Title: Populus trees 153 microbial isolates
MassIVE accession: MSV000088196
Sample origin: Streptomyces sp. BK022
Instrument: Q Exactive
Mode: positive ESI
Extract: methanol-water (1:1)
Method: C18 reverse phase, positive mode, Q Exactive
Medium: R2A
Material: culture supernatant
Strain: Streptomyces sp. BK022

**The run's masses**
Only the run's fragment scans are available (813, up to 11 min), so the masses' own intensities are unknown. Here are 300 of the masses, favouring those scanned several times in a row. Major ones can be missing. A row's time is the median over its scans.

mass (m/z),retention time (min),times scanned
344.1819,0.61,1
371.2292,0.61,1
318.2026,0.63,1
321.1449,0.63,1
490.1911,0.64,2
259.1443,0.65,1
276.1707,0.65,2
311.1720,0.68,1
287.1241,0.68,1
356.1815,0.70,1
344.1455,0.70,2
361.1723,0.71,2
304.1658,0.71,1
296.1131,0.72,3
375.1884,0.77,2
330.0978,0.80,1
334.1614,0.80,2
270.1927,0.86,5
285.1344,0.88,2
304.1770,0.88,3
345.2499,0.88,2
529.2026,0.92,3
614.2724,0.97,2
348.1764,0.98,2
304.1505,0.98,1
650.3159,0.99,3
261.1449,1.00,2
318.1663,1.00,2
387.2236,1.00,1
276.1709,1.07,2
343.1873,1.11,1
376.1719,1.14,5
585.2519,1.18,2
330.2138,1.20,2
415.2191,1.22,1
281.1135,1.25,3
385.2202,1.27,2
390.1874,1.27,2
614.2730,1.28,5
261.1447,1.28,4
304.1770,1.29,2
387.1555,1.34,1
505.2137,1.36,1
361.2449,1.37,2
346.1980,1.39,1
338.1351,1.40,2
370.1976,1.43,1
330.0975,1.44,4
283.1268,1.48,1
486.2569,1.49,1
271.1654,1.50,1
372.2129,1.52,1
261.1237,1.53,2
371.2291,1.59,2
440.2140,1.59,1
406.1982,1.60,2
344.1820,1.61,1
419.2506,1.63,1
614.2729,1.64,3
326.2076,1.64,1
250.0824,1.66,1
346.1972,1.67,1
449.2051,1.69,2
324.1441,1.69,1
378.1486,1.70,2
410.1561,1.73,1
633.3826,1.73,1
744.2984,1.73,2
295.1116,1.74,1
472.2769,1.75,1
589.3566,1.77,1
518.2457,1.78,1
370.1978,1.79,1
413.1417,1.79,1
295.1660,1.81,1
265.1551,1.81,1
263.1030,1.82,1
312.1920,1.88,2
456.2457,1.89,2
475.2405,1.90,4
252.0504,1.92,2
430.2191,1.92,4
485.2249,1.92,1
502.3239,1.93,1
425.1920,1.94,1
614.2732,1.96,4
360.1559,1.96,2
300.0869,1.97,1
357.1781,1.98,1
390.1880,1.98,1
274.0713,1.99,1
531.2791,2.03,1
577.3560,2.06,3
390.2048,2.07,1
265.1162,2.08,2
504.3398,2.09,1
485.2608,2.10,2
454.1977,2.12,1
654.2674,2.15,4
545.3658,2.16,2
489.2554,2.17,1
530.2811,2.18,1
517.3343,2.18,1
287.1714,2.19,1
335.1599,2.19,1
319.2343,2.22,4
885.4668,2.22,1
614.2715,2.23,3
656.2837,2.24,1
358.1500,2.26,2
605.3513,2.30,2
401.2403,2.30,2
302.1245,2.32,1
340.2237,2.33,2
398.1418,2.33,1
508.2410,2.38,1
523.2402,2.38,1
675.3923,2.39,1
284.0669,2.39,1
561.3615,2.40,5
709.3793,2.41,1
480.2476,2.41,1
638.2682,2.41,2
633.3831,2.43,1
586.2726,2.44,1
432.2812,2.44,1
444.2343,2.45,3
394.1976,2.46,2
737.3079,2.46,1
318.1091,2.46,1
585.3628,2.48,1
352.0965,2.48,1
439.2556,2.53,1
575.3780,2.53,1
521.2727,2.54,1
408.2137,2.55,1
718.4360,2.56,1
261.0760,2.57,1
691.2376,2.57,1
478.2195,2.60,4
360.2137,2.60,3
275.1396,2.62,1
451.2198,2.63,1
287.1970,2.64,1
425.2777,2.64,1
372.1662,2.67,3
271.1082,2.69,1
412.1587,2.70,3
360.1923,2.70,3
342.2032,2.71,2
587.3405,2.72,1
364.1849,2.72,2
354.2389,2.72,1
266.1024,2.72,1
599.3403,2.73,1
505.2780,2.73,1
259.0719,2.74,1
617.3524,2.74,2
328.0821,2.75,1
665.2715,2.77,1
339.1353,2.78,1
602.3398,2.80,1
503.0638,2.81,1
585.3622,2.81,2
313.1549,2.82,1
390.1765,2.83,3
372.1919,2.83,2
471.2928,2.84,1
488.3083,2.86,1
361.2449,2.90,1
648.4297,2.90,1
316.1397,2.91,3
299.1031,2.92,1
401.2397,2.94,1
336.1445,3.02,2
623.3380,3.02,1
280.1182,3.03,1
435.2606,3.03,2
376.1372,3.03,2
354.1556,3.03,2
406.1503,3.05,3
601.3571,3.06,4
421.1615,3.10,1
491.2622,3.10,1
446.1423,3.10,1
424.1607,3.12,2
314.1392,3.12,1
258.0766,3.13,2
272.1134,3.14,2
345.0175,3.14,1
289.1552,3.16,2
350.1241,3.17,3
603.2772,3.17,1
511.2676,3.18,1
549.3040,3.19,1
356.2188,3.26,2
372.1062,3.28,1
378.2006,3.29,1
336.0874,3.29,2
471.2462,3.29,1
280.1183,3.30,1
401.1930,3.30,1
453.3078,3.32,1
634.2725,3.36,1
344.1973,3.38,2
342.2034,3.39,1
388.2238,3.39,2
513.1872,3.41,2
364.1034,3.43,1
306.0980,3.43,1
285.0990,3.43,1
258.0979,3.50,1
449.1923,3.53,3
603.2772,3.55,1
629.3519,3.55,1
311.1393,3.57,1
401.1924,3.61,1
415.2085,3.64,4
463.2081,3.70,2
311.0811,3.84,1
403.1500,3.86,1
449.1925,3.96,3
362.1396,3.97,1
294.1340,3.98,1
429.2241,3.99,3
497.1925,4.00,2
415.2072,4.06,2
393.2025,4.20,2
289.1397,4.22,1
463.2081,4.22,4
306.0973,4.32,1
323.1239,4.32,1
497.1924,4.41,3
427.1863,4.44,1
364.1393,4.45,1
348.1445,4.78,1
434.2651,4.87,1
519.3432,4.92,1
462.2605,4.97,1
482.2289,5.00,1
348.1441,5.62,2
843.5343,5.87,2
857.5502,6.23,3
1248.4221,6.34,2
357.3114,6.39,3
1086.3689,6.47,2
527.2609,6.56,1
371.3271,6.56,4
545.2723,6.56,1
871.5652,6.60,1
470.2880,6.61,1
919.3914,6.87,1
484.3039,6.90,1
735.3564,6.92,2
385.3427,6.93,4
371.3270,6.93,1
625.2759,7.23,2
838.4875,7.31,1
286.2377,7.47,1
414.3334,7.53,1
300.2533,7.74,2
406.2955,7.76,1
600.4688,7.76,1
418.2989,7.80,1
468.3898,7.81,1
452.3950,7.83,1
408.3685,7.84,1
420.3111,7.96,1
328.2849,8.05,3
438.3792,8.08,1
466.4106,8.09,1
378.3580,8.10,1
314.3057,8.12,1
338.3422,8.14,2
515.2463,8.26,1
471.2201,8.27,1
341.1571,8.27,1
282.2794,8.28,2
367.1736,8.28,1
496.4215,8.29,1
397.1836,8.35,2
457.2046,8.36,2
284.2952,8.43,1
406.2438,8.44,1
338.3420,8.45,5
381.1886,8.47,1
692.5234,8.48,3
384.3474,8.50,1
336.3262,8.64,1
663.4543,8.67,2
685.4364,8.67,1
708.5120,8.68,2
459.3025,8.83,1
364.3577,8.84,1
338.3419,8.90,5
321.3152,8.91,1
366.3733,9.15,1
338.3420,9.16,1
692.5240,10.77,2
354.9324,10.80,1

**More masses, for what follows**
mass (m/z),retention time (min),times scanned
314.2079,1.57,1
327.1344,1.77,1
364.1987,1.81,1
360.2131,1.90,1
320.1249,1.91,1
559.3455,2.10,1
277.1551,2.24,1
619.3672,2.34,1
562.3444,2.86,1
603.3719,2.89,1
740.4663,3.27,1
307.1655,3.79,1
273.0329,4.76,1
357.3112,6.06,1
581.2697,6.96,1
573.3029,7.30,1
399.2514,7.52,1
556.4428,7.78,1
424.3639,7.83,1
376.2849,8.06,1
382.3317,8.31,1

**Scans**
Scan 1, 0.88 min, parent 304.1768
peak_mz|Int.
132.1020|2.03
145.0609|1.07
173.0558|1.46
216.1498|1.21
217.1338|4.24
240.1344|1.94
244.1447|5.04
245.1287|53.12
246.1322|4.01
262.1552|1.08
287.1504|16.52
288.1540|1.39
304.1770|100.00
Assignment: [M+H]+ of C15H21N5O2; a weak lead is N=C(N)NCCCC1NC(=O)C(Cc2ccccc2)NC1=O or something close to it. Class: Carboxylic acids and derivatives.
Annotated peaks:
  304.1770 = precursor
  287.1504 = C15H19N4O2+
  245.1287 = C14H17N2O2+
  244.1447 = C14H18N3O+
  217.1338 = C13H17N2O+

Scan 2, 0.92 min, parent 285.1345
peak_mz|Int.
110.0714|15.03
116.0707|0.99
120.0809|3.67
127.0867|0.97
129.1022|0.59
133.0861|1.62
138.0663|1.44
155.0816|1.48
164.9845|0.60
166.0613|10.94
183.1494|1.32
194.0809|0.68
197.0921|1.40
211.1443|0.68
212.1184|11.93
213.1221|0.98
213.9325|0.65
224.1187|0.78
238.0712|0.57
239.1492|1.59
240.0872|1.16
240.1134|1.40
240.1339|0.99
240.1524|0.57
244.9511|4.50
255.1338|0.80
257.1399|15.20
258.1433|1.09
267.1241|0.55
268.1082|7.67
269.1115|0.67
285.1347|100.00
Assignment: [M+H]+ of C15H16N4O2; a weak lead is CYCLO(-HIS-PHE), O=C1NC(Cc2cnc[nH]2)C(=O)NC1Cc1ccccc1 or something close to it. Class: Carboxylic acids and derivatives.
Annotated peaks:
  285.1347 = precursor
  268.1082 = C15H14N3O2+
  257.1399 = C14H17N4O+
  240.1134 = C14H14N3O+
  224.1187 = C14H14N3+
  212.1184 = C13H14N3+
  166.0613 = C7H8N3O2+
  155.0816 = C7H11N2O2+
  138.0663 = C6H8N3O+
  127.0867 = C6H11N2O+
  120.0809 = C8H10N+
  116.0707 = C5H10NO2+
  110.0714 = C5H8N3+

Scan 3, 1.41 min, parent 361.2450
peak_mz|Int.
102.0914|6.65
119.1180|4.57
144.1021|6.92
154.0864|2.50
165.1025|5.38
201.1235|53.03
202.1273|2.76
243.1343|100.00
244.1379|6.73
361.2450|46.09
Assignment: Tentatively CC(=O)N(O)CCCCCNC(=O)CCC(=O)N(O)CCCCCN (C16H32N4O5, [M+H]+). Class: Fatty Acyls.
Ranked candidates for C16H32N4O5 [M+H]+:
  64% CC(=O)N(O)CCCCCNC(=O)CCC(=O)N(O)CCCCCN
  36% none of these
Annotated peaks:
  361.2450 = precursor
  243.1343 = C11H19N2O4+
  201.1235 = C9H17N2O3+
  165.1025 = C9H13N2O+
  144.1021 = C7H14NO2+
  119.1180 = C5H15N2O+
  102.0914 = C5H12NO+

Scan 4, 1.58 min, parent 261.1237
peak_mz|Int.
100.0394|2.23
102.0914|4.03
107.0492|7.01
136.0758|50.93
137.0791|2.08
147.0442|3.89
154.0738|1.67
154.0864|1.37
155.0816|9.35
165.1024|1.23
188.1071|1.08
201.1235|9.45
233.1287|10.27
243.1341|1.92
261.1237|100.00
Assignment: cyclo(tyrosyl-prolyl), O=C1NC(Cc2ccc(O)cc2)C(=O)N2CCCC12 or a close isomer (C14H16N2O3, [M+H]+). Class: Carboxylic acids and derivatives.
Ranked candidates for C14H16N2O3 [M+H]+:
  50% cyclo(tyrosyl-prolyl), O=C1NC(Cc2ccc(O)cc2)C(=O)N2CCCC12
  50% none of these
Annotated peaks:
  261.1237 = precursor
  233.1287 = C13H17N2O2+
  155.0816 = C7H11N2O2+
  147.0442 = C9H7O2+
  136.0758 = C8H10NO+
  107.0492 = C7H7O+
  102.0914 = C5H12NO+
  100.0394 = C4H6NO2+

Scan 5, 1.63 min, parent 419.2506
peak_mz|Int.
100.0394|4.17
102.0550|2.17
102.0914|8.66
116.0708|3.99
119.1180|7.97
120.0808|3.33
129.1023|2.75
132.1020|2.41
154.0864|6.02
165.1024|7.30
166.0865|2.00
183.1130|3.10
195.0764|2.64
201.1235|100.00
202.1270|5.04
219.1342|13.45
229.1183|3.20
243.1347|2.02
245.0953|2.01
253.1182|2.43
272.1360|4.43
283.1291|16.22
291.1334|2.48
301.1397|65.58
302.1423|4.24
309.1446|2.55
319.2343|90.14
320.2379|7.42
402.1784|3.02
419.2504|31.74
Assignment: Tentatively bisucaberin B, NCCCCCN(O)C(=O)CCC(=O)NCCCCCN(O)C(=O)CCC(=O)O (C18H34N4O7, [M+H]+). Class: Fatty Acyls.
Ranked candidates for C18H34N4O7 [M+H]+:
  60% bisucaberin B, NCCCCCN(O)C(=O)CCC(=O)NCCCCCN(O)C(=O)CCC(=O)O
  40% none of these
Annotated peaks:
  419.2504 = precursor
  319.2343 = C14H31N4O4+
  301.1397 = C13H21N2O6+
  219.1342 = C9H19N2O4+
  201.1235 = C9H17N2O3+
  165.1024 = C9H13N2O+
  154.0864 = C8H12NO2+
  119.1180 = C5H15N2O+
  102.0914 = C5H12NO+
  100.0394 = C4H6NO2+

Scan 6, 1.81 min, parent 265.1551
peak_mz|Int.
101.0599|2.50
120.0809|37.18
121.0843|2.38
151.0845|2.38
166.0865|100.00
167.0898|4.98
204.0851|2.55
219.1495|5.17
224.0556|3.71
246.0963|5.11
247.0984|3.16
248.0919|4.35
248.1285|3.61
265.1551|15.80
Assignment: [M+H]+ of C14H20N2O3; a weak lead is 2-(5-aminopentanoylamino)-3-phenylpropanoic acid, NCCCCC(=O)NC(Cc1ccccc1)C(=O)O or something close to it. Class: Carboxylic acids and derivatives.
Ranked candidates for C14H20N2O3 [M+H]+:
  12% 2-(5-aminopentanoylamino)-3-phenylpropanoic acid, NCCCCC(=O)NC(Cc1ccccc1)C(=O)O
  11% 2-(4-aminopentanoylamino)-3-phenylpropanoic acid, CC(N)CCC(=O)NC(Cc1ccccc1)C(=O)O
  4% 2-[(4-amino-2-methylbutanoyl)amino]-3-phenylpropanoic acid, CC(CCN)C(=O)NC(Cc1ccccc1)C(=O)O
  73% none of these
Annotated peaks:
  265.1551 = precursor
  219.1495 = C13H19N2O+
  166.0865 = C9H12NO2+
  120.0809 = C8H10N+

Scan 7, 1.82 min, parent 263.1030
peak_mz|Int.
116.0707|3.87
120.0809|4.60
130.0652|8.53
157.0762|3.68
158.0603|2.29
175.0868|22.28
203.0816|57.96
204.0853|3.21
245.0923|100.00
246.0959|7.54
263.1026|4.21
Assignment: [M+H]+ of C13H14N2O4; a weak lead is O=C(O)CC1NC(=O)C(Cc2ccccc2)NC1=O or something close to it. Class: Carboxylic acids and derivatives.
Annotated peaks:
  263.1026 = precursor
  245.0923 = C13H13N2O3+
  203.0816 = C11H11N2O2+
  175.0868 = C10H11N2O+
  130.0652 = C9H8N+
  120.0809 = C8H10N+

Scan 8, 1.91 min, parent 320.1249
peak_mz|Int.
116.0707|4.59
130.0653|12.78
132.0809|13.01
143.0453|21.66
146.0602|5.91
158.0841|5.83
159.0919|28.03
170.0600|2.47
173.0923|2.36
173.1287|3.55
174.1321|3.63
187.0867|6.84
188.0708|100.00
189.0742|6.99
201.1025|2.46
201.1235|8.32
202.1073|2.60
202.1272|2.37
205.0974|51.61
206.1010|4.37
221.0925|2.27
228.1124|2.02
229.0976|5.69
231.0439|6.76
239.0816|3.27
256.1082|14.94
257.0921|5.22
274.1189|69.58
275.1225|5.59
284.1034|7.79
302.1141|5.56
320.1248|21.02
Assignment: [M+H]+ of C15H17N3O5; a weak lead is NC(CC(=O)NC(Cc1c[nH]c2ccccc12)C(=O)O)C(=O)O or something close to it. Class: Carboxylic acids and derivatives.
Ranked candidates for C15H17N3O5 [M+H]+:
  40% NC(CC(=O)NC(Cc1c[nH]c2ccccc12)C(=O)O)C(=O)O
  21% aspartyltryptophan, NC(CC(=O)O)C(=O)NC(Cc1c[nH]c2ccccc12)C(=O)O
  39% none of these
Annotated peaks:
  320.1248 = precursor
  302.1141 = C15H16N3O4+
  284.1034 = C15H14N3O3+
  274.1189 = C14H16N3O3+
  257.0921 = C14H13N2O3+
  256.1082 = C14H14N3O2+
  229.0976 = C13H13N2O2+
  205.0974 = C11H13N2O2+
  188.0708 = C11H10NO2+
  187.0867 = C11H11N2O+
  159.0919 = C10H11N2+
  146.0602 = C9H8NO+
  143.0453 = C5H7N2O3+
  132.0809 = C9H10N+
  130.0653 = C9H8N+
  116.0707 = C5H10NO2+

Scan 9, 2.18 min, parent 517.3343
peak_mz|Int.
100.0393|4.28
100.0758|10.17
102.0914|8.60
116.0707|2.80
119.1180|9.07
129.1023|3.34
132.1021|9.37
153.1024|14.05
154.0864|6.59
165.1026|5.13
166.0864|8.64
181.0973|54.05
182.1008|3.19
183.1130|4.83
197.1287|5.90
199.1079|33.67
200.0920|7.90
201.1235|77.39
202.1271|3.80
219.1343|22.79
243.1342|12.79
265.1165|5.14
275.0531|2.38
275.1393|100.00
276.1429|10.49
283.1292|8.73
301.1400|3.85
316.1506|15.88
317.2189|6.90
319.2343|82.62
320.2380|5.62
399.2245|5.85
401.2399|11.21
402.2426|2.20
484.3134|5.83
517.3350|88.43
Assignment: [M+H]+ of C23H44N6O7; a weak lead is abloxime / IC202C, NCCCCCN(O)C(=O)CCC(=O)NCCCCCN(O)C(=O)CCC(=O)NCCCCC=NO or something close to it.
Annotated peaks:
  517.3350 = precursor
  401.2399 = C18H33N4O6+
  399.2245 = C18H31N4O6+
  319.2343 = C14H31N4O4+
  317.2189 = C14H29N4O4+
  316.1506 = C13H22N3O6+
  283.1292 = C13H19N2O5+
  275.1393 = C15H19N2O3+
  243.1342 = C11H19N2O4+
  219.1343 = C9H19N2O4+
  201.1235 = C9H17N2O3+
  200.0920 = C9H14NO4+
  199.1079 = C9H15N2O3+
  197.1287 = C10H17N2O2+
  183.1130 = C9H15N2O2+
  181.0973 = C9H13N2O2+
  166.0864 = C9H12NO2+
  165.1026 = C9H13N2O+
  154.0864 = C8H12NO2+
  153.1024 = C8H13N2O+
  132.1021 = C6H14NO2+
  119.1180 = C5H15N2O+
  102.0914 = C5H12NO+
  100.0758 = C5H10NO+
  100.0393 = C4H6NO2+

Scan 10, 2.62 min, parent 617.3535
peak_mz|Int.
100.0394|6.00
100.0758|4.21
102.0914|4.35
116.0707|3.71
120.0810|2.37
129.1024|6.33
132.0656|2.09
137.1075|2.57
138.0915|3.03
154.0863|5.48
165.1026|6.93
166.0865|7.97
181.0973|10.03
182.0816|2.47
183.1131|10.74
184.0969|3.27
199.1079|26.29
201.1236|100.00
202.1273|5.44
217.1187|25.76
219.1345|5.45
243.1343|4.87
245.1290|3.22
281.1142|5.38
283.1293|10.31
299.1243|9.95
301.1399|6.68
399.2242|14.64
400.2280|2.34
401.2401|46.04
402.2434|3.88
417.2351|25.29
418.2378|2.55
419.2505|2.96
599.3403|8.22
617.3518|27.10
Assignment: [M+H]+ of C27H48N6O10; a weak lead is O=C1CCC(=O)N(O)CCCCCNC(=O)CCC(=O)N(O)CCCCCN(O)C(=O)CCC(=O)N(O)CCCCCN1 or something close to it. Class: Macrolactams.
Annotated peaks:
  617.3518 = precursor
  599.3403 = C27H47N6O9+
  417.2351 = C18H33N4O7+
  401.2401 = C18H33N4O6+
  399.2242 = C18H31N4O6+
  301.1399 = C13H21N2O6+
  299.1243 = C13H19N2O6+
  283.1293 = C13H19N2O5+
  243.1343 = C11H19N2O4+
  219.1345 = C9H19N2O4+
  217.1187 = C9H17N2O4+
  201.1236 = C9H17N2O3+
  199.1079 = C9H15N2O3+
  183.1131 = C9H15N2O2+
  181.0973 = C9H13N2O2+
  166.0865 = C9H12NO2+
  165.1026 = C9H13N2O+
  154.0863 = C8H12NO2+
  129.1024 = C6H13N2O+
  102.0914 = C5H12NO+
  100.0758 = C5H10NO+
  100.0394 = C4H6NO2+

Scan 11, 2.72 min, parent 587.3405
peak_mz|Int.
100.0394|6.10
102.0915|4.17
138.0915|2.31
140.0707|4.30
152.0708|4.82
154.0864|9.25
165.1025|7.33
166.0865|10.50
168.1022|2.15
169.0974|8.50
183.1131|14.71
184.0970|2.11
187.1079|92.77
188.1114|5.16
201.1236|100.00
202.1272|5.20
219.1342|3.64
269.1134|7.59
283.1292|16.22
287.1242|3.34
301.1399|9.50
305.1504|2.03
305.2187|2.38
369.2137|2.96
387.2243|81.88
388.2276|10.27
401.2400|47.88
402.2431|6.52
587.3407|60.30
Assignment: Neutral formula C26H46N6O9 ([M+H]+); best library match desmethylenylnocardamine, SMILES O=C1CCC(=O)N(O)CCCCCNC(=O)CCC(=O)N(O)CCCCNC(=O)CCC(=O)N(O)CCCCCN1. (Macrolactams).
Annotated peaks:
  587.3407 = precursor
  401.2400 = C18H33N4O6+
  387.2243 = C17H31N4O6+
  369.2137 = C17H29N4O5+
  305.2187 = C13H29N4O4+
  301.1399 = C13H21N2O6+
  287.1242 = C12H19N2O6+
  283.1292 = C13H19N2O5+
  269.1134 = C12H17N2O5+
  219.1342 = C9H19N2O4+
  201.1236 = C9H17N2O3+
  187.1079 = C8H15N2O3+
  184.0970 = C9H14NO3+
  183.1131 = C9H15N2O2+
  169.0974 = C8H13N2O2+
  168.1022 = C9H14NO2+
  166.0865 = C9H12NO2+
  165.1025 = C9H13N2O+
  154.0864 = C8H12NO2+
  152.0708 = C8H10NO2+
  140.0707 = C7H10NO2+
  138.0915 = C8H12NO+
  102.0915 = C5H12NO+
  100.0394 = C4H6NO2+

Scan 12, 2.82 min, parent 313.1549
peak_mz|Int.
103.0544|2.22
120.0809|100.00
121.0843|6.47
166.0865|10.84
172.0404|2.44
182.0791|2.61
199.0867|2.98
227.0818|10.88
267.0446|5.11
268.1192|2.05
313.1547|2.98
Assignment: Phe-Phe, NC(Cc1ccccc1)C(=O)NC(Cc1ccccc1)C(=O)O or a close isomer (C18H20N2O3, [M+H]+). Class: Carboxylic acids and derivatives.
Annotated peaks:
  313.1547 = precursor
  227.0818 = C13H11N2O2+
  166.0865 = C9H12NO2+
  120.0809 = C8H10N+

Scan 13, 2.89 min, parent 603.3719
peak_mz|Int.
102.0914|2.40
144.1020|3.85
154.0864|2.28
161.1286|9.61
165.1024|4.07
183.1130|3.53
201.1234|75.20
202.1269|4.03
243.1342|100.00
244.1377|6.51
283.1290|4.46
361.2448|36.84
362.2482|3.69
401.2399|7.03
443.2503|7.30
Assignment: Likely CC(=O)NCCCCCN(O)C(=O)CCC(=O)NCCCCCN(O)C(=O)CCC(=O)NCCCCCN(O)C(C)=O or a close isomer (C27H50N6O9, [M+H]+). Class: Fatty Acyls.
Ranked candidates for C27H50N6O9 [M+H]+:
  19% CC(=O)NCCCCCN(O)C(=O)CCC(=O)NCCCCCN(O)C(=O)CCC(=O)NCCCCCN(O)C(C)=O
  81% none of these
Annotated peaks:
  443.2503 = C20H35N4O7+
  401.2399 = C18H33N4O6+
  361.2448 = C16H33N4O5+
  283.1290 = C13H19N2O5+
  243.1342 = C11H19N2O4+
  201.1234 = C9H17N2O3+
  165.1024 = C9H13N2O+
  161.1286 = C7H17N2O2+

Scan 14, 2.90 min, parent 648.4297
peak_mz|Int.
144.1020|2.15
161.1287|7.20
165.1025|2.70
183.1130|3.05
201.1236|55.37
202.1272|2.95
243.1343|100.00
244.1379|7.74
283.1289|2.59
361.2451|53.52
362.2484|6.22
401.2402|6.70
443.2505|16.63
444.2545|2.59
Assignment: Tentatively CC(=O)N(O)CCCCCNC(=O)CCC(=O)N(O)CCCCCNC(=O)CCC(=O)N(O)CCCCCNC(=O)C(C)C (C29H54N6O9, [M+NH4]+). Class: Fatty Acyls.
Ranked candidates for C29H54N6O9 [M+NH4]+:
  52% CC(=O)N(O)CCCCCNC(=O)CCC(=O)N(O)CCCCCNC(=O)CCC(=O)N(O)CCCCCNC(=O)C(C)C
  15% CCCC(=O)NCCCCCN(O)C(=O)CCC(=O)NCCCCCN(O)C(=O)CCC(=O)NCCCCCN(O)C(C)=O
  33% none of these
Annotated peaks:
  443.2505 = C20H35N4O7+
  401.2402 = C18H33N4O6+
  361.2451 = C16H33N4O5+
  243.1343 = C11H19N2O4+
  201.1236 = C9H17N2O3+
  161.1287 = C7H17N2O2+

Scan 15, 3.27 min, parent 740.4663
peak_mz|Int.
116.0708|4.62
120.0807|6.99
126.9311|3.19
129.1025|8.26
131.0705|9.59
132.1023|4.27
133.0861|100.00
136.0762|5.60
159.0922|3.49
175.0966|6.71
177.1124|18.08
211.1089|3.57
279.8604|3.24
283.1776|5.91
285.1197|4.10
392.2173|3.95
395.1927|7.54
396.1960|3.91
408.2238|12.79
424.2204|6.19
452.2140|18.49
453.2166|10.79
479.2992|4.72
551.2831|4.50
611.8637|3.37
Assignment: Likely HO-PEG16-OH, OCCOCCOCCOCCOCCOCCOCCOCCOCCOCCOCCOCCOCCOCCOCCOCCO or a close isomer (C32H66O17, [M+NH4]+). Class: Organooxygen compounds.
Ranked candidates for C32H66O17 [M+NH4]+:
  27% HO-PEG16-OH, OCCOCCOCCOCCOCCOCCOCCOCCOCCOCCOCCOCCOCCOCCOCCOCCO
  73% none of these
Annotated peaks:
  395.1927 = C17H31O10+
  177.1124 = C8H17O4+
  175.0966 = C8H15O4+
  133.0861 = C6H13O3+
  131.0705 = C6H11O3+

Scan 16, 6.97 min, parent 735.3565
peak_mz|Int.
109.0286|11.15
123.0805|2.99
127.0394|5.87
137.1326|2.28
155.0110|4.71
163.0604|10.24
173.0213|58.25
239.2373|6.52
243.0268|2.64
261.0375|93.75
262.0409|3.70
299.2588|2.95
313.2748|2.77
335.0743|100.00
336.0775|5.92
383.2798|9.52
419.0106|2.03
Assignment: [M+H]+ of C31H59O17P; a weak lead is LPIM1(16:0/0:0), CCCCCCCCCCCCCCCC(=O)OCC(O)COP(=O)(O)OC1C(O)C(O)C(O)C(O)C1OC1OC(CO)C(O)C(O)C1O or something close to it.
Annotated peaks:
  383.2798 = C22H39O5+
  335.0743 = C9H20O11P+
  261.0375 = C6H14O9P+
  239.2373 = C16H31O+
  173.0213 = C3H10O6P+
  163.0604 = C6H11O5+
  155.0110 = C3H8O5P+
  127.0394 = C6H7O3+
  109.0286 = C6H5O2+

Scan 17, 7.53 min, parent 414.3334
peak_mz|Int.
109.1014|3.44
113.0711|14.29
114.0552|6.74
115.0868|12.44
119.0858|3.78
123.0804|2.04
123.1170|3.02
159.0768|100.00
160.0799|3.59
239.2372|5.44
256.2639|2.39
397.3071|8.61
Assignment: Putatively Citrulline-C16:0 (C22H43N3O4, [M+H]+): CCCCCCCCCCCCCCCC(=O)NC(CCCNC(N)=O)C(=O)O Chain, branch and double-bond positions are not determined.
Annotated peaks:
  397.3071 = C22H41N2O4+
  256.2639 = C16H34NO+
  239.2372 = C16H31O+
  159.0768 = C6H11N2O3+
  123.1170 = C9H15+
  115.0868 = C5H11N2O+
  114.0552 = C5H8NO2+
  113.0711 = C5H9N2O+
  109.1014 = C8H13+

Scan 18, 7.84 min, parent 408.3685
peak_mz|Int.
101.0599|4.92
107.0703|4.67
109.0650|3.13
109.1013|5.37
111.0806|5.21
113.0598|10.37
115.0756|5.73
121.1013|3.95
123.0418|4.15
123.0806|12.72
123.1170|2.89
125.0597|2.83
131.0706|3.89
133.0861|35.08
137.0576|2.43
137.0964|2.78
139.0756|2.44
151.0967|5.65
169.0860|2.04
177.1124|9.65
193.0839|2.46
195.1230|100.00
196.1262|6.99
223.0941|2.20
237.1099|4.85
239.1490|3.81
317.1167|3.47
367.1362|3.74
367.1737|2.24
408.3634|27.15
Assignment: [M+NH4]+ of C22H46O5; a weak lead is 2-[2-[2-(2-tetradecoxyethoxy)ethoxy]ethoxy]ethanol, CCCCCCCCCCCCCCOCCOCCOCCOCCO or something close to it.
Annotated peaks:
  195.1230 = C8H19O5+
  151.0967 = C6H15O4+
  123.0806 = C8H11O+
  115.0756 = C6H11O2+
  113.0598 = C6H9O2+
  111.0806 = C7H11O+
  109.1013 = C8H13+
  107.0703 = C4H11O3+
  101.0599 = C5H9O2+

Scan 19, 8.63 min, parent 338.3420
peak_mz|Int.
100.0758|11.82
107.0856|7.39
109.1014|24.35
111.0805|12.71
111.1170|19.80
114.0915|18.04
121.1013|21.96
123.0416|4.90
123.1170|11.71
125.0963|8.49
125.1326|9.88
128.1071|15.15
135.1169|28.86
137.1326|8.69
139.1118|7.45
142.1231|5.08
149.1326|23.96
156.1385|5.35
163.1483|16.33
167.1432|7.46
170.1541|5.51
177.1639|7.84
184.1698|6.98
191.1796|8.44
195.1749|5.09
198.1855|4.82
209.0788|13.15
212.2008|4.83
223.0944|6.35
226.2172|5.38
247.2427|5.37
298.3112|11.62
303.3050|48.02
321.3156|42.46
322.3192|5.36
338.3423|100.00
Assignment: C22H43NO, [M+H]+: FA 22:1 amide or an isomer (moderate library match). Belongs to fatty acid amide.
Annotated peaks:
  338.3423 = precursor
  321.3156 = C22H41O+
  303.3050 = C22H39+
  226.2172 = C14H28NO+
  212.2008 = C13H26NO+
  198.1855 = C12H24NO+
  195.1749 = C13H23O+
  184.1698 = C11H22NO+
  177.1639 = C13H21+
  170.1541 = C10H20NO+
  167.1432 = C11H19O+
  163.1483 = C12H19+
  156.1385 = C9H18NO+
  149.1326 = C11H17+
  142.1231 = C8H16NO+
  139.1118 = C9H15O+
  137.1326 = C10H17+
  135.1169 = C10H15+
  128.1071 = C7H14NO+
  125.1326 = C9H17+
  123.1170 = C9H15+
  121.1013 = C9H13+
  114.0915 = C6H12NO+
  111.1170 = C8H15+
  109.1014 = C8H13+

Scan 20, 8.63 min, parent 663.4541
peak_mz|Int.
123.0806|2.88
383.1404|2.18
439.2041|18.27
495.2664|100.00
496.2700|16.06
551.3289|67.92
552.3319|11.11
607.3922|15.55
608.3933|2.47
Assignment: C42H63O4P, seen as [M+H]+. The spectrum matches Tris(2,4-di-tert-butylphenyl)phosphate, CC(C)(C)c1ccc(OP(=O)(Oc2ccc(C(C)(C)C)cc2C(C)(C)C)Oc2ccc(C(C)(C)C)cc2C(C)(C)C)c(C(C)(C)C)c1 (MSI level 2). (Organic acids and derivatives / Organic phosphoric acids and derivatives).
Annotated peaks:
  607.3922 = C38H56O4P+
  551.3289 = C34H48O4P+
  495.2664 = C30H40O4P+
  439.2041 = C26H32O4P+
  383.1404 = C22H24O4P+

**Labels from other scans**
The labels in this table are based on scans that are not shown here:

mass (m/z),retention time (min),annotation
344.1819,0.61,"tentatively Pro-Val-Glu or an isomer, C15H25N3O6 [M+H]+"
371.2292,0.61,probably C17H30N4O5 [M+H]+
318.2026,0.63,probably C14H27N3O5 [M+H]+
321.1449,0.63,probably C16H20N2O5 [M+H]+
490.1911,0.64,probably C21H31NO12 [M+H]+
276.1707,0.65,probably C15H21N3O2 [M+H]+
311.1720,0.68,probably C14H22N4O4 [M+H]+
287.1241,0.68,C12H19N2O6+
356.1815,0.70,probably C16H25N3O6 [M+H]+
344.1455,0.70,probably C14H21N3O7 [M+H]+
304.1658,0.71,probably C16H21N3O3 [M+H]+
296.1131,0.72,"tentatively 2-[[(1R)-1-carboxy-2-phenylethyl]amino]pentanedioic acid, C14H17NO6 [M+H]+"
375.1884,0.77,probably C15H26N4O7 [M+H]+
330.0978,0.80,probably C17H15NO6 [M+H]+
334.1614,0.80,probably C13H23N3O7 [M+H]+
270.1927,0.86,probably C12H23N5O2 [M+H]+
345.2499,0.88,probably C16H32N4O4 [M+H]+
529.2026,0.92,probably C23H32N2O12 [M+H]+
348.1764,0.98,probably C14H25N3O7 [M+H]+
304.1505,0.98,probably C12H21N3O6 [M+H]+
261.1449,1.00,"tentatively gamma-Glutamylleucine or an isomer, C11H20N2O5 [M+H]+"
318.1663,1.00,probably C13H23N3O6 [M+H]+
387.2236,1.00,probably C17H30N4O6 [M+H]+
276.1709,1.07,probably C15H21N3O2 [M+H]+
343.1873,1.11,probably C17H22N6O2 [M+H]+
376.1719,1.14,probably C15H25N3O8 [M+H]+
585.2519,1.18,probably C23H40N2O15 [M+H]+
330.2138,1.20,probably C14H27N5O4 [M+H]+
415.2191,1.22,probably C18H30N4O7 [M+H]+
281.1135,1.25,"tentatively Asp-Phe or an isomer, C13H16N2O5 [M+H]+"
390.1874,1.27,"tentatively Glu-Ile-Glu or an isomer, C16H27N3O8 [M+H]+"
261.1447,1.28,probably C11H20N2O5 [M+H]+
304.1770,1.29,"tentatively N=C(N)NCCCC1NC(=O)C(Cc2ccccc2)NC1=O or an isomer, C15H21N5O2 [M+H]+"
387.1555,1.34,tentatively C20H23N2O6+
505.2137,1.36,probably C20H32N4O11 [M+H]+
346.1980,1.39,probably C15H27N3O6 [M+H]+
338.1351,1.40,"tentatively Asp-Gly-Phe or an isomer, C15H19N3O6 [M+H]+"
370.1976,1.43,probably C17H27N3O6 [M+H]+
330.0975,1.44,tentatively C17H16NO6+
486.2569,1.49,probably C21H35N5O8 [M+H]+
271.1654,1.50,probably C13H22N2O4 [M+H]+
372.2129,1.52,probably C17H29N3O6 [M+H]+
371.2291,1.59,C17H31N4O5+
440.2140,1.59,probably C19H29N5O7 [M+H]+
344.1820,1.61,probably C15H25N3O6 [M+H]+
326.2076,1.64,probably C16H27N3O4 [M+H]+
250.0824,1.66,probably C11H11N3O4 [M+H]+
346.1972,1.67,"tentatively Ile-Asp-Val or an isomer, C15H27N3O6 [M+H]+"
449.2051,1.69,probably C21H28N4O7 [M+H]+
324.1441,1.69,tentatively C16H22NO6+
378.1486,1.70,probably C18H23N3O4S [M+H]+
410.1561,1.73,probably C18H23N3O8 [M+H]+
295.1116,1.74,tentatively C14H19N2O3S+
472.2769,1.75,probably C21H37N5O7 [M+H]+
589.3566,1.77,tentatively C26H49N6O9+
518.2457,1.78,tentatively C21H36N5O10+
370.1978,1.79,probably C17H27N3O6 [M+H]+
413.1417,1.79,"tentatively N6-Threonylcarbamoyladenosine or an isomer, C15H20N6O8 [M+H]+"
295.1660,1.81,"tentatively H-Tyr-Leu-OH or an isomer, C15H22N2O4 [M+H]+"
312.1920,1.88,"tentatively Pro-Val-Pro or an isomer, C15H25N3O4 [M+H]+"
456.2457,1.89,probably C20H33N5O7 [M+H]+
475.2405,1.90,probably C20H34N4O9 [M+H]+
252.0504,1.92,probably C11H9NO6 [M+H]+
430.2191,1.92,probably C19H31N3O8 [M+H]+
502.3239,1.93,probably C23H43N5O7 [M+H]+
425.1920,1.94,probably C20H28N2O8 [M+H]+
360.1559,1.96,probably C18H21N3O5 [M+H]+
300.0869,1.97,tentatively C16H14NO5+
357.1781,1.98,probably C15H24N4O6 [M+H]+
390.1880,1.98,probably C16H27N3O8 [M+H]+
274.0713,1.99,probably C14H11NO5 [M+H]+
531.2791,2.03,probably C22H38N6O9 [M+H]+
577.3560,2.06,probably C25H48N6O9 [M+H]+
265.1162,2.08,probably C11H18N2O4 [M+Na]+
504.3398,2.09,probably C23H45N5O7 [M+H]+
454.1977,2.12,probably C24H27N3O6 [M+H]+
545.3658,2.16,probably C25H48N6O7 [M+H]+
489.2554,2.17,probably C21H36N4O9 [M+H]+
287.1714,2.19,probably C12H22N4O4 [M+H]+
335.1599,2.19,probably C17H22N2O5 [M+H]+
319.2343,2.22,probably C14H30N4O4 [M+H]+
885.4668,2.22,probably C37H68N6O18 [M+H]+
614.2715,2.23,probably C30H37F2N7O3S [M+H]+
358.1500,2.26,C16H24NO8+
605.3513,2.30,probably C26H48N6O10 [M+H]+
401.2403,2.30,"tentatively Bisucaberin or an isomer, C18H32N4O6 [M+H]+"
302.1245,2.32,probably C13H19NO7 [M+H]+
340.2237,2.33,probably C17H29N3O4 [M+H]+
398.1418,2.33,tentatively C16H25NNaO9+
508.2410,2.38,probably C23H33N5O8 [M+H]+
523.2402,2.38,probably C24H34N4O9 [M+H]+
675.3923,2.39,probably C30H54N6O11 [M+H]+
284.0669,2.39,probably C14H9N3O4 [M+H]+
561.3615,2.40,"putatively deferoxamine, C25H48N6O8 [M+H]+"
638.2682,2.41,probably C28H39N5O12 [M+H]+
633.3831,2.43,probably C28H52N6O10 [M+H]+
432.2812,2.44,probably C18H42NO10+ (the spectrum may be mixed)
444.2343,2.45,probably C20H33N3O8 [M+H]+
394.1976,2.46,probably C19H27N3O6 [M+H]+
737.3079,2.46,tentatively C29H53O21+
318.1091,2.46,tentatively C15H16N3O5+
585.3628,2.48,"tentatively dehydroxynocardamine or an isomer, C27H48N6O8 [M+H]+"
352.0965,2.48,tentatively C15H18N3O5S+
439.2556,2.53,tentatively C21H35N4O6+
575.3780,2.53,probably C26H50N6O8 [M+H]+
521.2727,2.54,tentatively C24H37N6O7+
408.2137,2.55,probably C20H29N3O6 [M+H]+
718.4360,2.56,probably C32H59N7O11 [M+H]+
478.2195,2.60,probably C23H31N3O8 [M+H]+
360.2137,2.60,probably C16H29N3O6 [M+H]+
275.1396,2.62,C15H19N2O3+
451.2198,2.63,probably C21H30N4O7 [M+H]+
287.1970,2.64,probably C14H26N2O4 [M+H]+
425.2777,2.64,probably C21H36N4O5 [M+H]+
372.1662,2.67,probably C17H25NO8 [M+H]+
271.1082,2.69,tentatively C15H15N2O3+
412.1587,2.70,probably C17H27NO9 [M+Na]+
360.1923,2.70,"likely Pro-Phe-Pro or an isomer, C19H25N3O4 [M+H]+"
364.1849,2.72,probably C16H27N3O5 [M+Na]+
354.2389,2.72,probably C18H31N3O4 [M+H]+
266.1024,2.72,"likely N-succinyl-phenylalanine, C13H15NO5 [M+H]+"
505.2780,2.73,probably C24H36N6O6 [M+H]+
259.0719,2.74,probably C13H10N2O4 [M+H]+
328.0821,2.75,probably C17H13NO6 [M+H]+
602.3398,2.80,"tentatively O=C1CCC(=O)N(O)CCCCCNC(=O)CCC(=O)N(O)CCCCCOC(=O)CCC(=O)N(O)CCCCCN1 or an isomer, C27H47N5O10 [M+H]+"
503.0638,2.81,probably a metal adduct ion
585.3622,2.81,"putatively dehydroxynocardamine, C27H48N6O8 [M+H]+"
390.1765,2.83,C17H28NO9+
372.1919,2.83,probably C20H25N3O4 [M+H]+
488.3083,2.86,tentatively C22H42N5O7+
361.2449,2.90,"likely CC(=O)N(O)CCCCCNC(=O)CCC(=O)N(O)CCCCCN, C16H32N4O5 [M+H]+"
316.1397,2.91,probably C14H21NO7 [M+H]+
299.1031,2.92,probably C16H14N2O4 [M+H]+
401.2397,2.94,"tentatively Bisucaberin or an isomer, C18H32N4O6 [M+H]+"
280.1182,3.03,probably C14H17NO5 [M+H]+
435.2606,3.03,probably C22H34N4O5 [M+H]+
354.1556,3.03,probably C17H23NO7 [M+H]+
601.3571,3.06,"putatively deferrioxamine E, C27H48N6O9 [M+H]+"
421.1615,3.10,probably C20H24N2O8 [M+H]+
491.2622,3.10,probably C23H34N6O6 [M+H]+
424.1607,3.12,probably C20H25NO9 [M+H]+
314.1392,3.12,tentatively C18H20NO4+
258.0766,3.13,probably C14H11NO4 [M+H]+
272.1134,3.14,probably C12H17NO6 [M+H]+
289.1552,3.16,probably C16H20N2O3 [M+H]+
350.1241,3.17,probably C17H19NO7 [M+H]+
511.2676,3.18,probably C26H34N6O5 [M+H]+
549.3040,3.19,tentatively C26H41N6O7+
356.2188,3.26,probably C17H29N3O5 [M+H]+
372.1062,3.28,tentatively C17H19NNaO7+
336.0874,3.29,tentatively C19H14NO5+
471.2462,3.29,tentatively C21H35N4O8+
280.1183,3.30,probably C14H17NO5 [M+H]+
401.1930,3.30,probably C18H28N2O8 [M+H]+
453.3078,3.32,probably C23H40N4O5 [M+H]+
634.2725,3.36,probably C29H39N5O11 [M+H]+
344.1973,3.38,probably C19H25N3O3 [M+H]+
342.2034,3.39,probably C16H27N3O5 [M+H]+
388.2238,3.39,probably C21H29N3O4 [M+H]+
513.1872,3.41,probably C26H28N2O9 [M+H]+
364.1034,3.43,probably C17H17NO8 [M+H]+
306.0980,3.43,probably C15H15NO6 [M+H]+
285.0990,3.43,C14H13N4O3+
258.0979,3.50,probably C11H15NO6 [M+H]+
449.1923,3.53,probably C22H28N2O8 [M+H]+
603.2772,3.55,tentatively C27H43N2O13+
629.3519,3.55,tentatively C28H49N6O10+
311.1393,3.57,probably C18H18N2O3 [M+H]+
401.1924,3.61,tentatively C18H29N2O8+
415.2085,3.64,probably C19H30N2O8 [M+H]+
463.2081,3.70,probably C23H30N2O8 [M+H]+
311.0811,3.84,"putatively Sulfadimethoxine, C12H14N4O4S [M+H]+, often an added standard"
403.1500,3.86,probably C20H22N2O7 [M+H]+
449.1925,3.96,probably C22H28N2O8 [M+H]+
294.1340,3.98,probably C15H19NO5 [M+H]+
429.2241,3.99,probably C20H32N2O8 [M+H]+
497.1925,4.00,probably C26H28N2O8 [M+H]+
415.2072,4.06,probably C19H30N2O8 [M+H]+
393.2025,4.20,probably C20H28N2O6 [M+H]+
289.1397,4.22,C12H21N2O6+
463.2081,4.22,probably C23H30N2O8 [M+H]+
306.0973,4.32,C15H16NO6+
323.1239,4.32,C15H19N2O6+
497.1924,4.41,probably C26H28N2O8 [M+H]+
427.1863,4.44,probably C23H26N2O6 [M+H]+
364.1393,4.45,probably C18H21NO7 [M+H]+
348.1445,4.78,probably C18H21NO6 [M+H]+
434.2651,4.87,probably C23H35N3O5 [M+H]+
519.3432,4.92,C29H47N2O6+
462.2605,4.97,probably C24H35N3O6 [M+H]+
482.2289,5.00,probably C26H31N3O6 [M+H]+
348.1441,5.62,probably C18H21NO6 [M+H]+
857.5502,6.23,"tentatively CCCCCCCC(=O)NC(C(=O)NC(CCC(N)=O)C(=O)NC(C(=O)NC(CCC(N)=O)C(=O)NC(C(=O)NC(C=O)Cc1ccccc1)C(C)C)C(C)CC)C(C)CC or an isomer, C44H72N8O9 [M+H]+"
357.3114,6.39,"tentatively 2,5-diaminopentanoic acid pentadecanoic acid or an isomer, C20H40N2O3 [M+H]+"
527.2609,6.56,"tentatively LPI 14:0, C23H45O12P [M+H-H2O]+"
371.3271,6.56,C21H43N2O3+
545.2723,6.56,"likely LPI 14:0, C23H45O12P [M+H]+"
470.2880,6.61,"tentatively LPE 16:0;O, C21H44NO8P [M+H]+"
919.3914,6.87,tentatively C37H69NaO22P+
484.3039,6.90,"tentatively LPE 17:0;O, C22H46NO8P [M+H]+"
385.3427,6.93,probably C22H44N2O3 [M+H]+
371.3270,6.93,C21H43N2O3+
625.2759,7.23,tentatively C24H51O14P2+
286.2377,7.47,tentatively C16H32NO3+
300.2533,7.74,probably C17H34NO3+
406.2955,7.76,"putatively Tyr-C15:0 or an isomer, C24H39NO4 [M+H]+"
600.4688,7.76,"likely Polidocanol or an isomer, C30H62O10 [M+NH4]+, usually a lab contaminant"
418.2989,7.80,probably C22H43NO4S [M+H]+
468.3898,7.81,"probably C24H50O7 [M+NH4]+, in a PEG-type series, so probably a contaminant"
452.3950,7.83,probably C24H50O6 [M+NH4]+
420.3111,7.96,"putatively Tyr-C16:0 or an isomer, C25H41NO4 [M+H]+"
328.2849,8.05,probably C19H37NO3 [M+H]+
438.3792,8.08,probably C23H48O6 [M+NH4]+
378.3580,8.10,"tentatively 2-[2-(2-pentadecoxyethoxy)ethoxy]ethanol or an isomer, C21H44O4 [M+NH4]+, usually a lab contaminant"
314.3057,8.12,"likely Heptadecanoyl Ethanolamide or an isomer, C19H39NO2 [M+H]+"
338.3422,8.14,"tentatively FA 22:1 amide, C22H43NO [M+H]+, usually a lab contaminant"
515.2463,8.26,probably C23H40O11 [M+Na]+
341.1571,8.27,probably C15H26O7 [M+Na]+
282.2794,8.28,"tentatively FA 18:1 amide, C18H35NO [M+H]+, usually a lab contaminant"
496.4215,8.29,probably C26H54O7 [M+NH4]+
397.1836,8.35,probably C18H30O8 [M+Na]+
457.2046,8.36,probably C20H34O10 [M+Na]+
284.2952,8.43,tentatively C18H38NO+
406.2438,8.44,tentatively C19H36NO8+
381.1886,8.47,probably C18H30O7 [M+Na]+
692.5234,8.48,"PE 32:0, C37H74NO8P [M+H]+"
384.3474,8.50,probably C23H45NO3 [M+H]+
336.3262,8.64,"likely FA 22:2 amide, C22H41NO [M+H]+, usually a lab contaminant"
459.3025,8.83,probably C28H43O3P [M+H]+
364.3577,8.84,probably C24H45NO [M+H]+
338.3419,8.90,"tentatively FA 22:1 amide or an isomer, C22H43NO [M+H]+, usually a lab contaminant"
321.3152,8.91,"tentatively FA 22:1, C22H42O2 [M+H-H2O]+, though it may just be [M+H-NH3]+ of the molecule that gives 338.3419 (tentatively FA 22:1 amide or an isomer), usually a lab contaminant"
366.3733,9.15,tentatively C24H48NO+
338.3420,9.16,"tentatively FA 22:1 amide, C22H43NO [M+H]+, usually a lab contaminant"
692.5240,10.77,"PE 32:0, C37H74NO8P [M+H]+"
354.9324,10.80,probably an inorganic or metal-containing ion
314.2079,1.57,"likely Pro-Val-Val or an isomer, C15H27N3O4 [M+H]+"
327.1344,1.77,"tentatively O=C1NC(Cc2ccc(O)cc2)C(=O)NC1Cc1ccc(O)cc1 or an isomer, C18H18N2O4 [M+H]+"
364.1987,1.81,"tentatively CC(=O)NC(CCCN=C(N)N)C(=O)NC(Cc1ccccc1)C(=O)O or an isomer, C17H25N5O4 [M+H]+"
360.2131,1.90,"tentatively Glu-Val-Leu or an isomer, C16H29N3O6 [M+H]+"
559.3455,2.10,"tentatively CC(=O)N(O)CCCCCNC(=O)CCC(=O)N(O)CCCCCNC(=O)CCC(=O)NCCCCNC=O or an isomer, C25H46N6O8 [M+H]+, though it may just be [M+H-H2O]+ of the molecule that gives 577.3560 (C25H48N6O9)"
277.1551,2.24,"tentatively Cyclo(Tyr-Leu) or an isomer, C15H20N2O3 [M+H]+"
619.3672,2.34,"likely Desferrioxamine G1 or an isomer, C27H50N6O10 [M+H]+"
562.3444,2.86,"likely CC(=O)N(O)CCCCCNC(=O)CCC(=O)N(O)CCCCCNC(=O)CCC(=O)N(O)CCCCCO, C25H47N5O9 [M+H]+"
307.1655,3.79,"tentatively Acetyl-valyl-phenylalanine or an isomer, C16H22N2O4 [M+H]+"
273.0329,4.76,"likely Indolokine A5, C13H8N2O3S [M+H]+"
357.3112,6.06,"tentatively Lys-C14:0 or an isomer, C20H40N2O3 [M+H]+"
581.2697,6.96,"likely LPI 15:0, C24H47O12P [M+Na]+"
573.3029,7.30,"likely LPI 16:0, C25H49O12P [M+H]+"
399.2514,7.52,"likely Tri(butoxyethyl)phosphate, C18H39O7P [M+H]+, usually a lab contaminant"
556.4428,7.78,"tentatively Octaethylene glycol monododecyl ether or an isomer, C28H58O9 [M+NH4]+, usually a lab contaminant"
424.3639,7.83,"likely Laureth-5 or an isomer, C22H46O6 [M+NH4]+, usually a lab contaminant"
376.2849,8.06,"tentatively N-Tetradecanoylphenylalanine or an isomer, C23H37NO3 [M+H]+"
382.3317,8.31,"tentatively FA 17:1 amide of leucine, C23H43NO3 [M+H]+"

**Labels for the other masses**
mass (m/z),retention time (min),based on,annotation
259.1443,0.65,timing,probably [M+H-NH3]+ of the molecule that gives 276.1707 (C15H21N3O2)
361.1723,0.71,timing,probably [M+NH4]+ of the molecule that gives 344.1455 (C14H21N3O7)
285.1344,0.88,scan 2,"tentatively CYCLO(-HIS-PHE) or an isomer, C15H16N4O2 [M+H]+"
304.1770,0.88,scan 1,"tentatively N=C(N)NCCCC1NC(=O)C(Cc2ccccc2)NC1=O or an isomer, C15H21N5O2 [M+H]+"
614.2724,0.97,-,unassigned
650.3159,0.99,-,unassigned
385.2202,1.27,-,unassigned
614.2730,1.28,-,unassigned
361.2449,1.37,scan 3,"tentatively CC(=O)N(O)CCCCCNC(=O)CCC(=O)N(O)CCCCCN, C16H32N4O5 [M+H]+"
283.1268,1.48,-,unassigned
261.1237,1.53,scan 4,"cyclo(tyrosyl-prolyl) or an isomer, C14H16N2O3 [M+H]+"
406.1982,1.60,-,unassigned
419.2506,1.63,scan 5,"tentatively bisucaberin B, C18H34N4O7 [M+H]+"
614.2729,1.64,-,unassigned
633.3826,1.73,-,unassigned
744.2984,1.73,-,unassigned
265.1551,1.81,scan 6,"tentatively 2-(5-aminopentanoylamino)-3-phenylpropanoic acid or an isomer, C14H20N2O3 [M+H]+"
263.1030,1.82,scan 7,"tentatively O=C(O)CC1NC(=O)C(Cc2ccccc2)NC1=O or an isomer, C13H14N2O4 [M+H]+"
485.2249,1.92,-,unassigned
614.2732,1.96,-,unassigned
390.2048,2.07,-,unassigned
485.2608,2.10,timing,probably [2M+H]+ of the molecule that gives 265.1162 (C11H18N2O4)
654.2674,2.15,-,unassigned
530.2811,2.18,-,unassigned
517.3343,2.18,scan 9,"tentatively abloxime / IC202C or an isomer, C23H44N6O7 [M+H]+"
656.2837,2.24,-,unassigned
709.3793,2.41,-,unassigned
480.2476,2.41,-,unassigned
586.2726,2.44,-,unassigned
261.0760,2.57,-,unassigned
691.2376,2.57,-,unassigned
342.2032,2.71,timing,probably [M+H]+ of the molecule that gives 364.1849 (C16H27N3O5)
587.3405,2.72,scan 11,"putatively desmethylenylnocardamine, C26H46N6O9 [M+H]+"
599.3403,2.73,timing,probably [M+H-H2O]+ of the molecule that gives 617.3524 (C27H48N6O10)
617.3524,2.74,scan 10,"tentatively O=C1CCC(=O)N(O)CCCCCNC(=O)CCC(=O)N(O)CCCCCN(O)C(=O)CCC(=O)N(O)CCCCCN1 or an isomer, C27H48N6O10 [M+H]+"
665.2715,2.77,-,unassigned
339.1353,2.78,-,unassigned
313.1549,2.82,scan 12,"Phe-Phe or an isomer, C18H20N2O3 [M+H]+"
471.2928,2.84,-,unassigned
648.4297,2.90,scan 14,"tentatively CC(=O)N(O)CCCCCNC(=O)CCC(=O)N(O)CCCCCNC(=O)CCC(=O)N(O)CCCCCNC(=O)C(C)C, C29H54N6O9 [M+NH4]+"
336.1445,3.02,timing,probably [M+H-H2O]+ of the molecule that gives 354.1556 (C17H23NO7)
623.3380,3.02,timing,probably [M+Na]+ of the molecule that gives 601.3571 (putatively deferrioxamine E)
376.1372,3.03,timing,probably [M+Na]+ of the molecule that gives 354.1556 (C17H23NO7)
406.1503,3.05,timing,probably [M+H-H2O]+ of the molecule that gives 424.1607 (C20H25NO9)
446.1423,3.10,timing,probably [M+Na]+ of the molecule that gives 424.1607 (C20H25NO9)
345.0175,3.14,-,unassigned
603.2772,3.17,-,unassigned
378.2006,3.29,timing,probably [M+Na]+ of the molecule that gives 356.2188 (C17H29N3O5)
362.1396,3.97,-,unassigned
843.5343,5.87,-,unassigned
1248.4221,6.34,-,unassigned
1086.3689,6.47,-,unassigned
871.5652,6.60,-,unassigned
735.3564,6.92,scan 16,"tentatively LPIM1(16:0/0:0) or an isomer, C31H59O17P [M+H]+"
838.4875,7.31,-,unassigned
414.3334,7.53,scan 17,"putatively Citrulline-C16:0 or an isomer, C22H43N3O4 [M+H]+"
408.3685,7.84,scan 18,"tentatively 2-[2-[2-(2-tetradecoxyethoxy)ethoxy]ethoxy]ethanol or an isomer, C22H46O5 [M+NH4]+, usually a lab contaminant"
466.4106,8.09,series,"probably a PEG-type polymer or detergent, in a series with steps of C2H4O"
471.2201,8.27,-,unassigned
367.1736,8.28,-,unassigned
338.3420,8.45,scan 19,"tentatively FA 22:1 amide or an isomer, C22H43NO [M+H]+, usually a lab contaminant"
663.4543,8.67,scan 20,"putatively Tris(2,4-di-tert-butylphenyl)phosphate, C42H63O4P [M+H]+, usually a lab contaminant"
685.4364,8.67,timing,"probably [M+Na]+ of the molecule that gives 663.4543 (putatively Tris(2,4-di-tert-butylphenyl)phosphate), usually a lab contaminant"
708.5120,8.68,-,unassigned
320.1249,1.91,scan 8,"tentatively NC(CC(=O)NC(Cc1c[nH]c2ccccc12)C(=O)O)C(=O)O or an isomer, C15H17N3O5 [M+H]+"
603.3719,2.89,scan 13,"likely CC(=O)NCCCCCN(O)C(=O)CCC(=O)NCCCCCN(O)C(=O)CCC(=O)NCCCCCN(O)C(C)=O or an isomer, C27H50N6O9 [M+H]+"
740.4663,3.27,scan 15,"likely HO-PEG16-OH or an isomer, C32H66O17 [M+NH4]+, usually a lab contaminant"

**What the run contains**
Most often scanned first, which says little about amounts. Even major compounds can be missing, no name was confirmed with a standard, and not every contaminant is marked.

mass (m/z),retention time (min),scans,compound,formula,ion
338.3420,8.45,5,"tentatively FA 22:1 amide or an isomer, usually a lab contaminant",C22H43NO,[M+H]+
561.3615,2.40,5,putatively deferoxamine,C25H48N6O8,[M+H]+
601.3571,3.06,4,putatively deferrioxamine E,C27H48N6O9,[M+H]+
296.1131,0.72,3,tentatively 2-[[(1R)-1-carboxy-2-phenylethyl]amino]pentanedioic acid,C14H17NO6,[M+H]+
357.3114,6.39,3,"tentatively 2,5-diaminopentanoic acid pentadecanoic acid or an isomer",C20H40N2O3,[M+H]+
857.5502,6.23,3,tentatively CCCCCCCC(=O)NC(C(=O)NC(CCC(N)=O)C(=O)NC(C(=O)NC(CCC(N)=O)C(=O)NC(C(=O)NC(C=O)Cc1ccccc1)C(C)C)C(C)CC)C(C)CC or an isomer,C44H72N8O9,[M+H]+
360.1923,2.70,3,likely Pro-Phe-Pro or an isomer,C19H25N3O4,[M+H]+
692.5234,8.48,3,PE 32:0,C37H74NO8P,[M+H]+
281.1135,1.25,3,tentatively Asp-Phe or an isomer,C13H16N2O5,[M+H]+
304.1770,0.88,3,tentatively N=C(N)NCCCC1NC(=O)C(Cc2ccccc2)NC1=O or an isomer,C15H21N5O2,[M+H]+
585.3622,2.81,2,putatively dehydroxynocardamine,C27H48N6O8,[M+H]+
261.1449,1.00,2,tentatively gamma-Glutamylleucine or an isomer,C11H20N2O5,[M+H]+
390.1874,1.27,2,tentatively Glu-Ile-Glu or an isomer,C16H27N3O8,[M+H]+
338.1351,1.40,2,tentatively Asp-Gly-Phe or an isomer,C15H19N3O6,[M+H]+
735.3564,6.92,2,tentatively LPIM1(16:0/0:0) or an isomer,C31H59O17P,[M+H]+
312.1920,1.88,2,tentatively Pro-Val-Pro or an isomer,C15H25N3O4,[M+H]+
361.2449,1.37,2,tentatively CC(=O)N(O)CCCCCNC(=O)CCC(=O)N(O)CCCCCN,C16H32N4O5,[M+H]+
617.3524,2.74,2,tentatively O=C1CCC(=O)N(O)CCCCCNC(=O)CCC(=O)N(O)CCCCCN(O)C(=O)CCC(=O)N(O)CCCCCN1 or an isomer,C27H48N6O10,[M+H]+
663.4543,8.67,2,"putatively Tris(2,4-di-tert-butylphenyl)phosphate, usually a lab contaminant",C42H63O4P,[M+H]+
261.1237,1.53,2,cyclo(tyrosyl-prolyl) or an isomer,C14H16N2O3,[M+H]+
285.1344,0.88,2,tentatively CYCLO(-HIS-PHE) or an isomer,C15H16N4O2,[M+H]+
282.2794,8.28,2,"tentatively FA 18:1 amide, usually a lab contaminant",C18H35NO,[M+H]+
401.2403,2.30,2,tentatively Bisucaberin or an isomer,C18H32N4O6,[M+H]+
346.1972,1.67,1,tentatively Ile-Asp-Val or an isomer,C15H27N3O6,[M+H]+
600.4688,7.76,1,"likely Polidocanol or an isomer, usually a lab contaminant",C30H62O10,[M+NH4]+
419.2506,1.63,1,tentatively bisucaberin B,C18H34N4O7,[M+H]+
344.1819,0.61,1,tentatively Pro-Val-Glu or an isomer,C15H25N3O6,[M+H]+
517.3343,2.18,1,tentatively abloxime / IC202C or an isomer,C23H44N6O7,[M+H]+
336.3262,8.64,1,"likely FA 22:2 amide, usually a lab contaminant",C22H41NO,[M+H]+
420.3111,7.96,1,putatively Tyr-C16:0 or an isomer,C25H41NO4,[M+H]+
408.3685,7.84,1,"tentatively 2-[2-[2-(2-tetradecoxyethoxy)ethoxy]ethoxy]ethanol or an isomer, usually a lab contaminant",C22H46O5,[M+NH4]+
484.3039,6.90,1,tentatively LPE 17:0;O,C22H46NO8P,[M+H]+
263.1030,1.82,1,tentatively O=C(O)CC1NC(=O)C(Cc2ccccc2)NC1=O or an isomer,C13H14N2O4,[M+H]+
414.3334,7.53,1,putatively Citrulline-C16:0 or an isomer,C22H43N3O4,[M+H]+
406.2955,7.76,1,putatively Tyr-C15:0 or an isomer,C24H39NO4,[M+H]+
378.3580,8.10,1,"tentatively 2-[2-(2-pentadecoxyethoxy)ethoxy]ethanol or an isomer, usually a lab contaminant",C21H44O4,[M+NH4]+
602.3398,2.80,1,tentatively O=C1CCC(=O)N(O)CCCCCNC(=O)CCC(=O)N(O)CCCCCOC(=O)CCC(=O)N(O)CCCCCN1 or an isomer,C27H47N5O10,[M+H]+
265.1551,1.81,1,tentatively 2-(5-aminopentanoylamino)-3-phenylpropanoic acid or an isomer,C14H20N2O3,[M+H]+
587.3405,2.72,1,putatively desmethylenylnocardamine,C26H46N6O9,[M+H]+
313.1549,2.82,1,Phe-Phe or an isomer,C18H20N2O3,[M+H]+
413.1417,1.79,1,tentatively N6-Threonylcarbamoyladenosine or an isomer,C15H20N6O8,[M+H]+
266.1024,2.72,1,likely N-succinyl-phenylalanine,C13H15NO5,[M+H]+
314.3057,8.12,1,likely Heptadecanoyl Ethanolamide or an isomer,C19H39NO2,[M+H]+
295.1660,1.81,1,tentatively H-Tyr-Leu-OH or an isomer,C15H22N2O4,[M+H]+
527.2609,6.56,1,tentatively LPI 14:0,C23H45O12P,[M+H-H2O]+
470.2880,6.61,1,tentatively LPE 16:0;O,C21H44NO8P,[M+H]+
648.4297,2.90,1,tentatively CC(=O)N(O)CCCCCNC(=O)CCC(=O)N(O)CCCCCNC(=O)CCC(=O)N(O)CCCCCNC(=O)C(C)C,C29H54N6O9,[M+NH4]+
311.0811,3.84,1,"putatively Sulfadimethoxine, often an added standard",C12H14N4O4S,[M+H]+
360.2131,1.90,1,tentatively Glu-Val-Leu or an isomer,C16H29N3O6,[M+H]+
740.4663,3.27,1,"likely HO-PEG16-OH or an isomer, usually a lab contaminant",C32H66O17,[M+NH4]+
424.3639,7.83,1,"likely Laureth-5 or an isomer, usually a lab contaminant",C22H46O6,[M+NH4]+
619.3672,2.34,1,likely Desferrioxamine G1 or an isomer,C27H50N6O10,[M+H]+
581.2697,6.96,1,likely LPI 15:0,C24H47O12P,[M+Na]+
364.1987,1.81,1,tentatively CC(=O)NC(CCCN=C(N)N)C(=O)NC(Cc1ccccc1)C(=O)O or an isomer,C17H25N5O4,[M+H]+
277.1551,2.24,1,tentatively Cyclo(Tyr-Leu) or an isomer,C15H20N2O3,[M+H]+
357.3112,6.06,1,tentatively Lys-C14:0 or an isomer,C20H40N2O3,[M+H]+
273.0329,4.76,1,likely Indolokine A5,C13H8N2O3S,[M+H]+
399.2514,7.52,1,"likely Tri(butoxyethyl)phosphate, usually a lab contaminant",C18H39O7P,[M+H]+
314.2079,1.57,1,likely Pro-Val-Val or an isomer,C15H27N3O4,[M+H]+
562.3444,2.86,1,likely CC(=O)N(O)CCCCCNC(=O)CCC(=O)N(O)CCCCCNC(=O)CCC(=O)N(O)CCCCCO,C25H47N5O9,[M+H]+
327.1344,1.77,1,tentatively O=C1NC(Cc2ccc(O)cc2)C(=O)NC1Cc1ccc(O)cc1 or an isomer,C18H18N2O4,[M+H]+
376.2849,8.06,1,tentatively N-Tetradecanoylphenylalanine or an isomer,C23H37NO3,[M+H]+
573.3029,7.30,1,likely LPI 16:0,C25H49O12P,[M+H]+
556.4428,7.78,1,"tentatively Octaethylene glycol monododecyl ether or an isomer, usually a lab contaminant",C28H58O9,[M+NH4]+
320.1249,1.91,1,tentatively NC(CC(=O)NC(Cc1c[nH]c2ccccc12)C(=O)O)C(=O)O or an isomer,C15H17N3O5,[M+H]+
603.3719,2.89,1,likely CC(=O)NCCCCCN(O)C(=O)CCC(=O)NCCCCCN(O)C(=O)CCC(=O)NCCCCCN(O)C(C)=O or an isomer,C27H50N6O9,[M+H]+
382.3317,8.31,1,tentatively FA 17:1 amide of leucine,C23H43NO3,[M+H]+
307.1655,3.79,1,tentatively Acetyl-valyl-phenylalanine or an isomer,C16H22N2O4,[M+H]+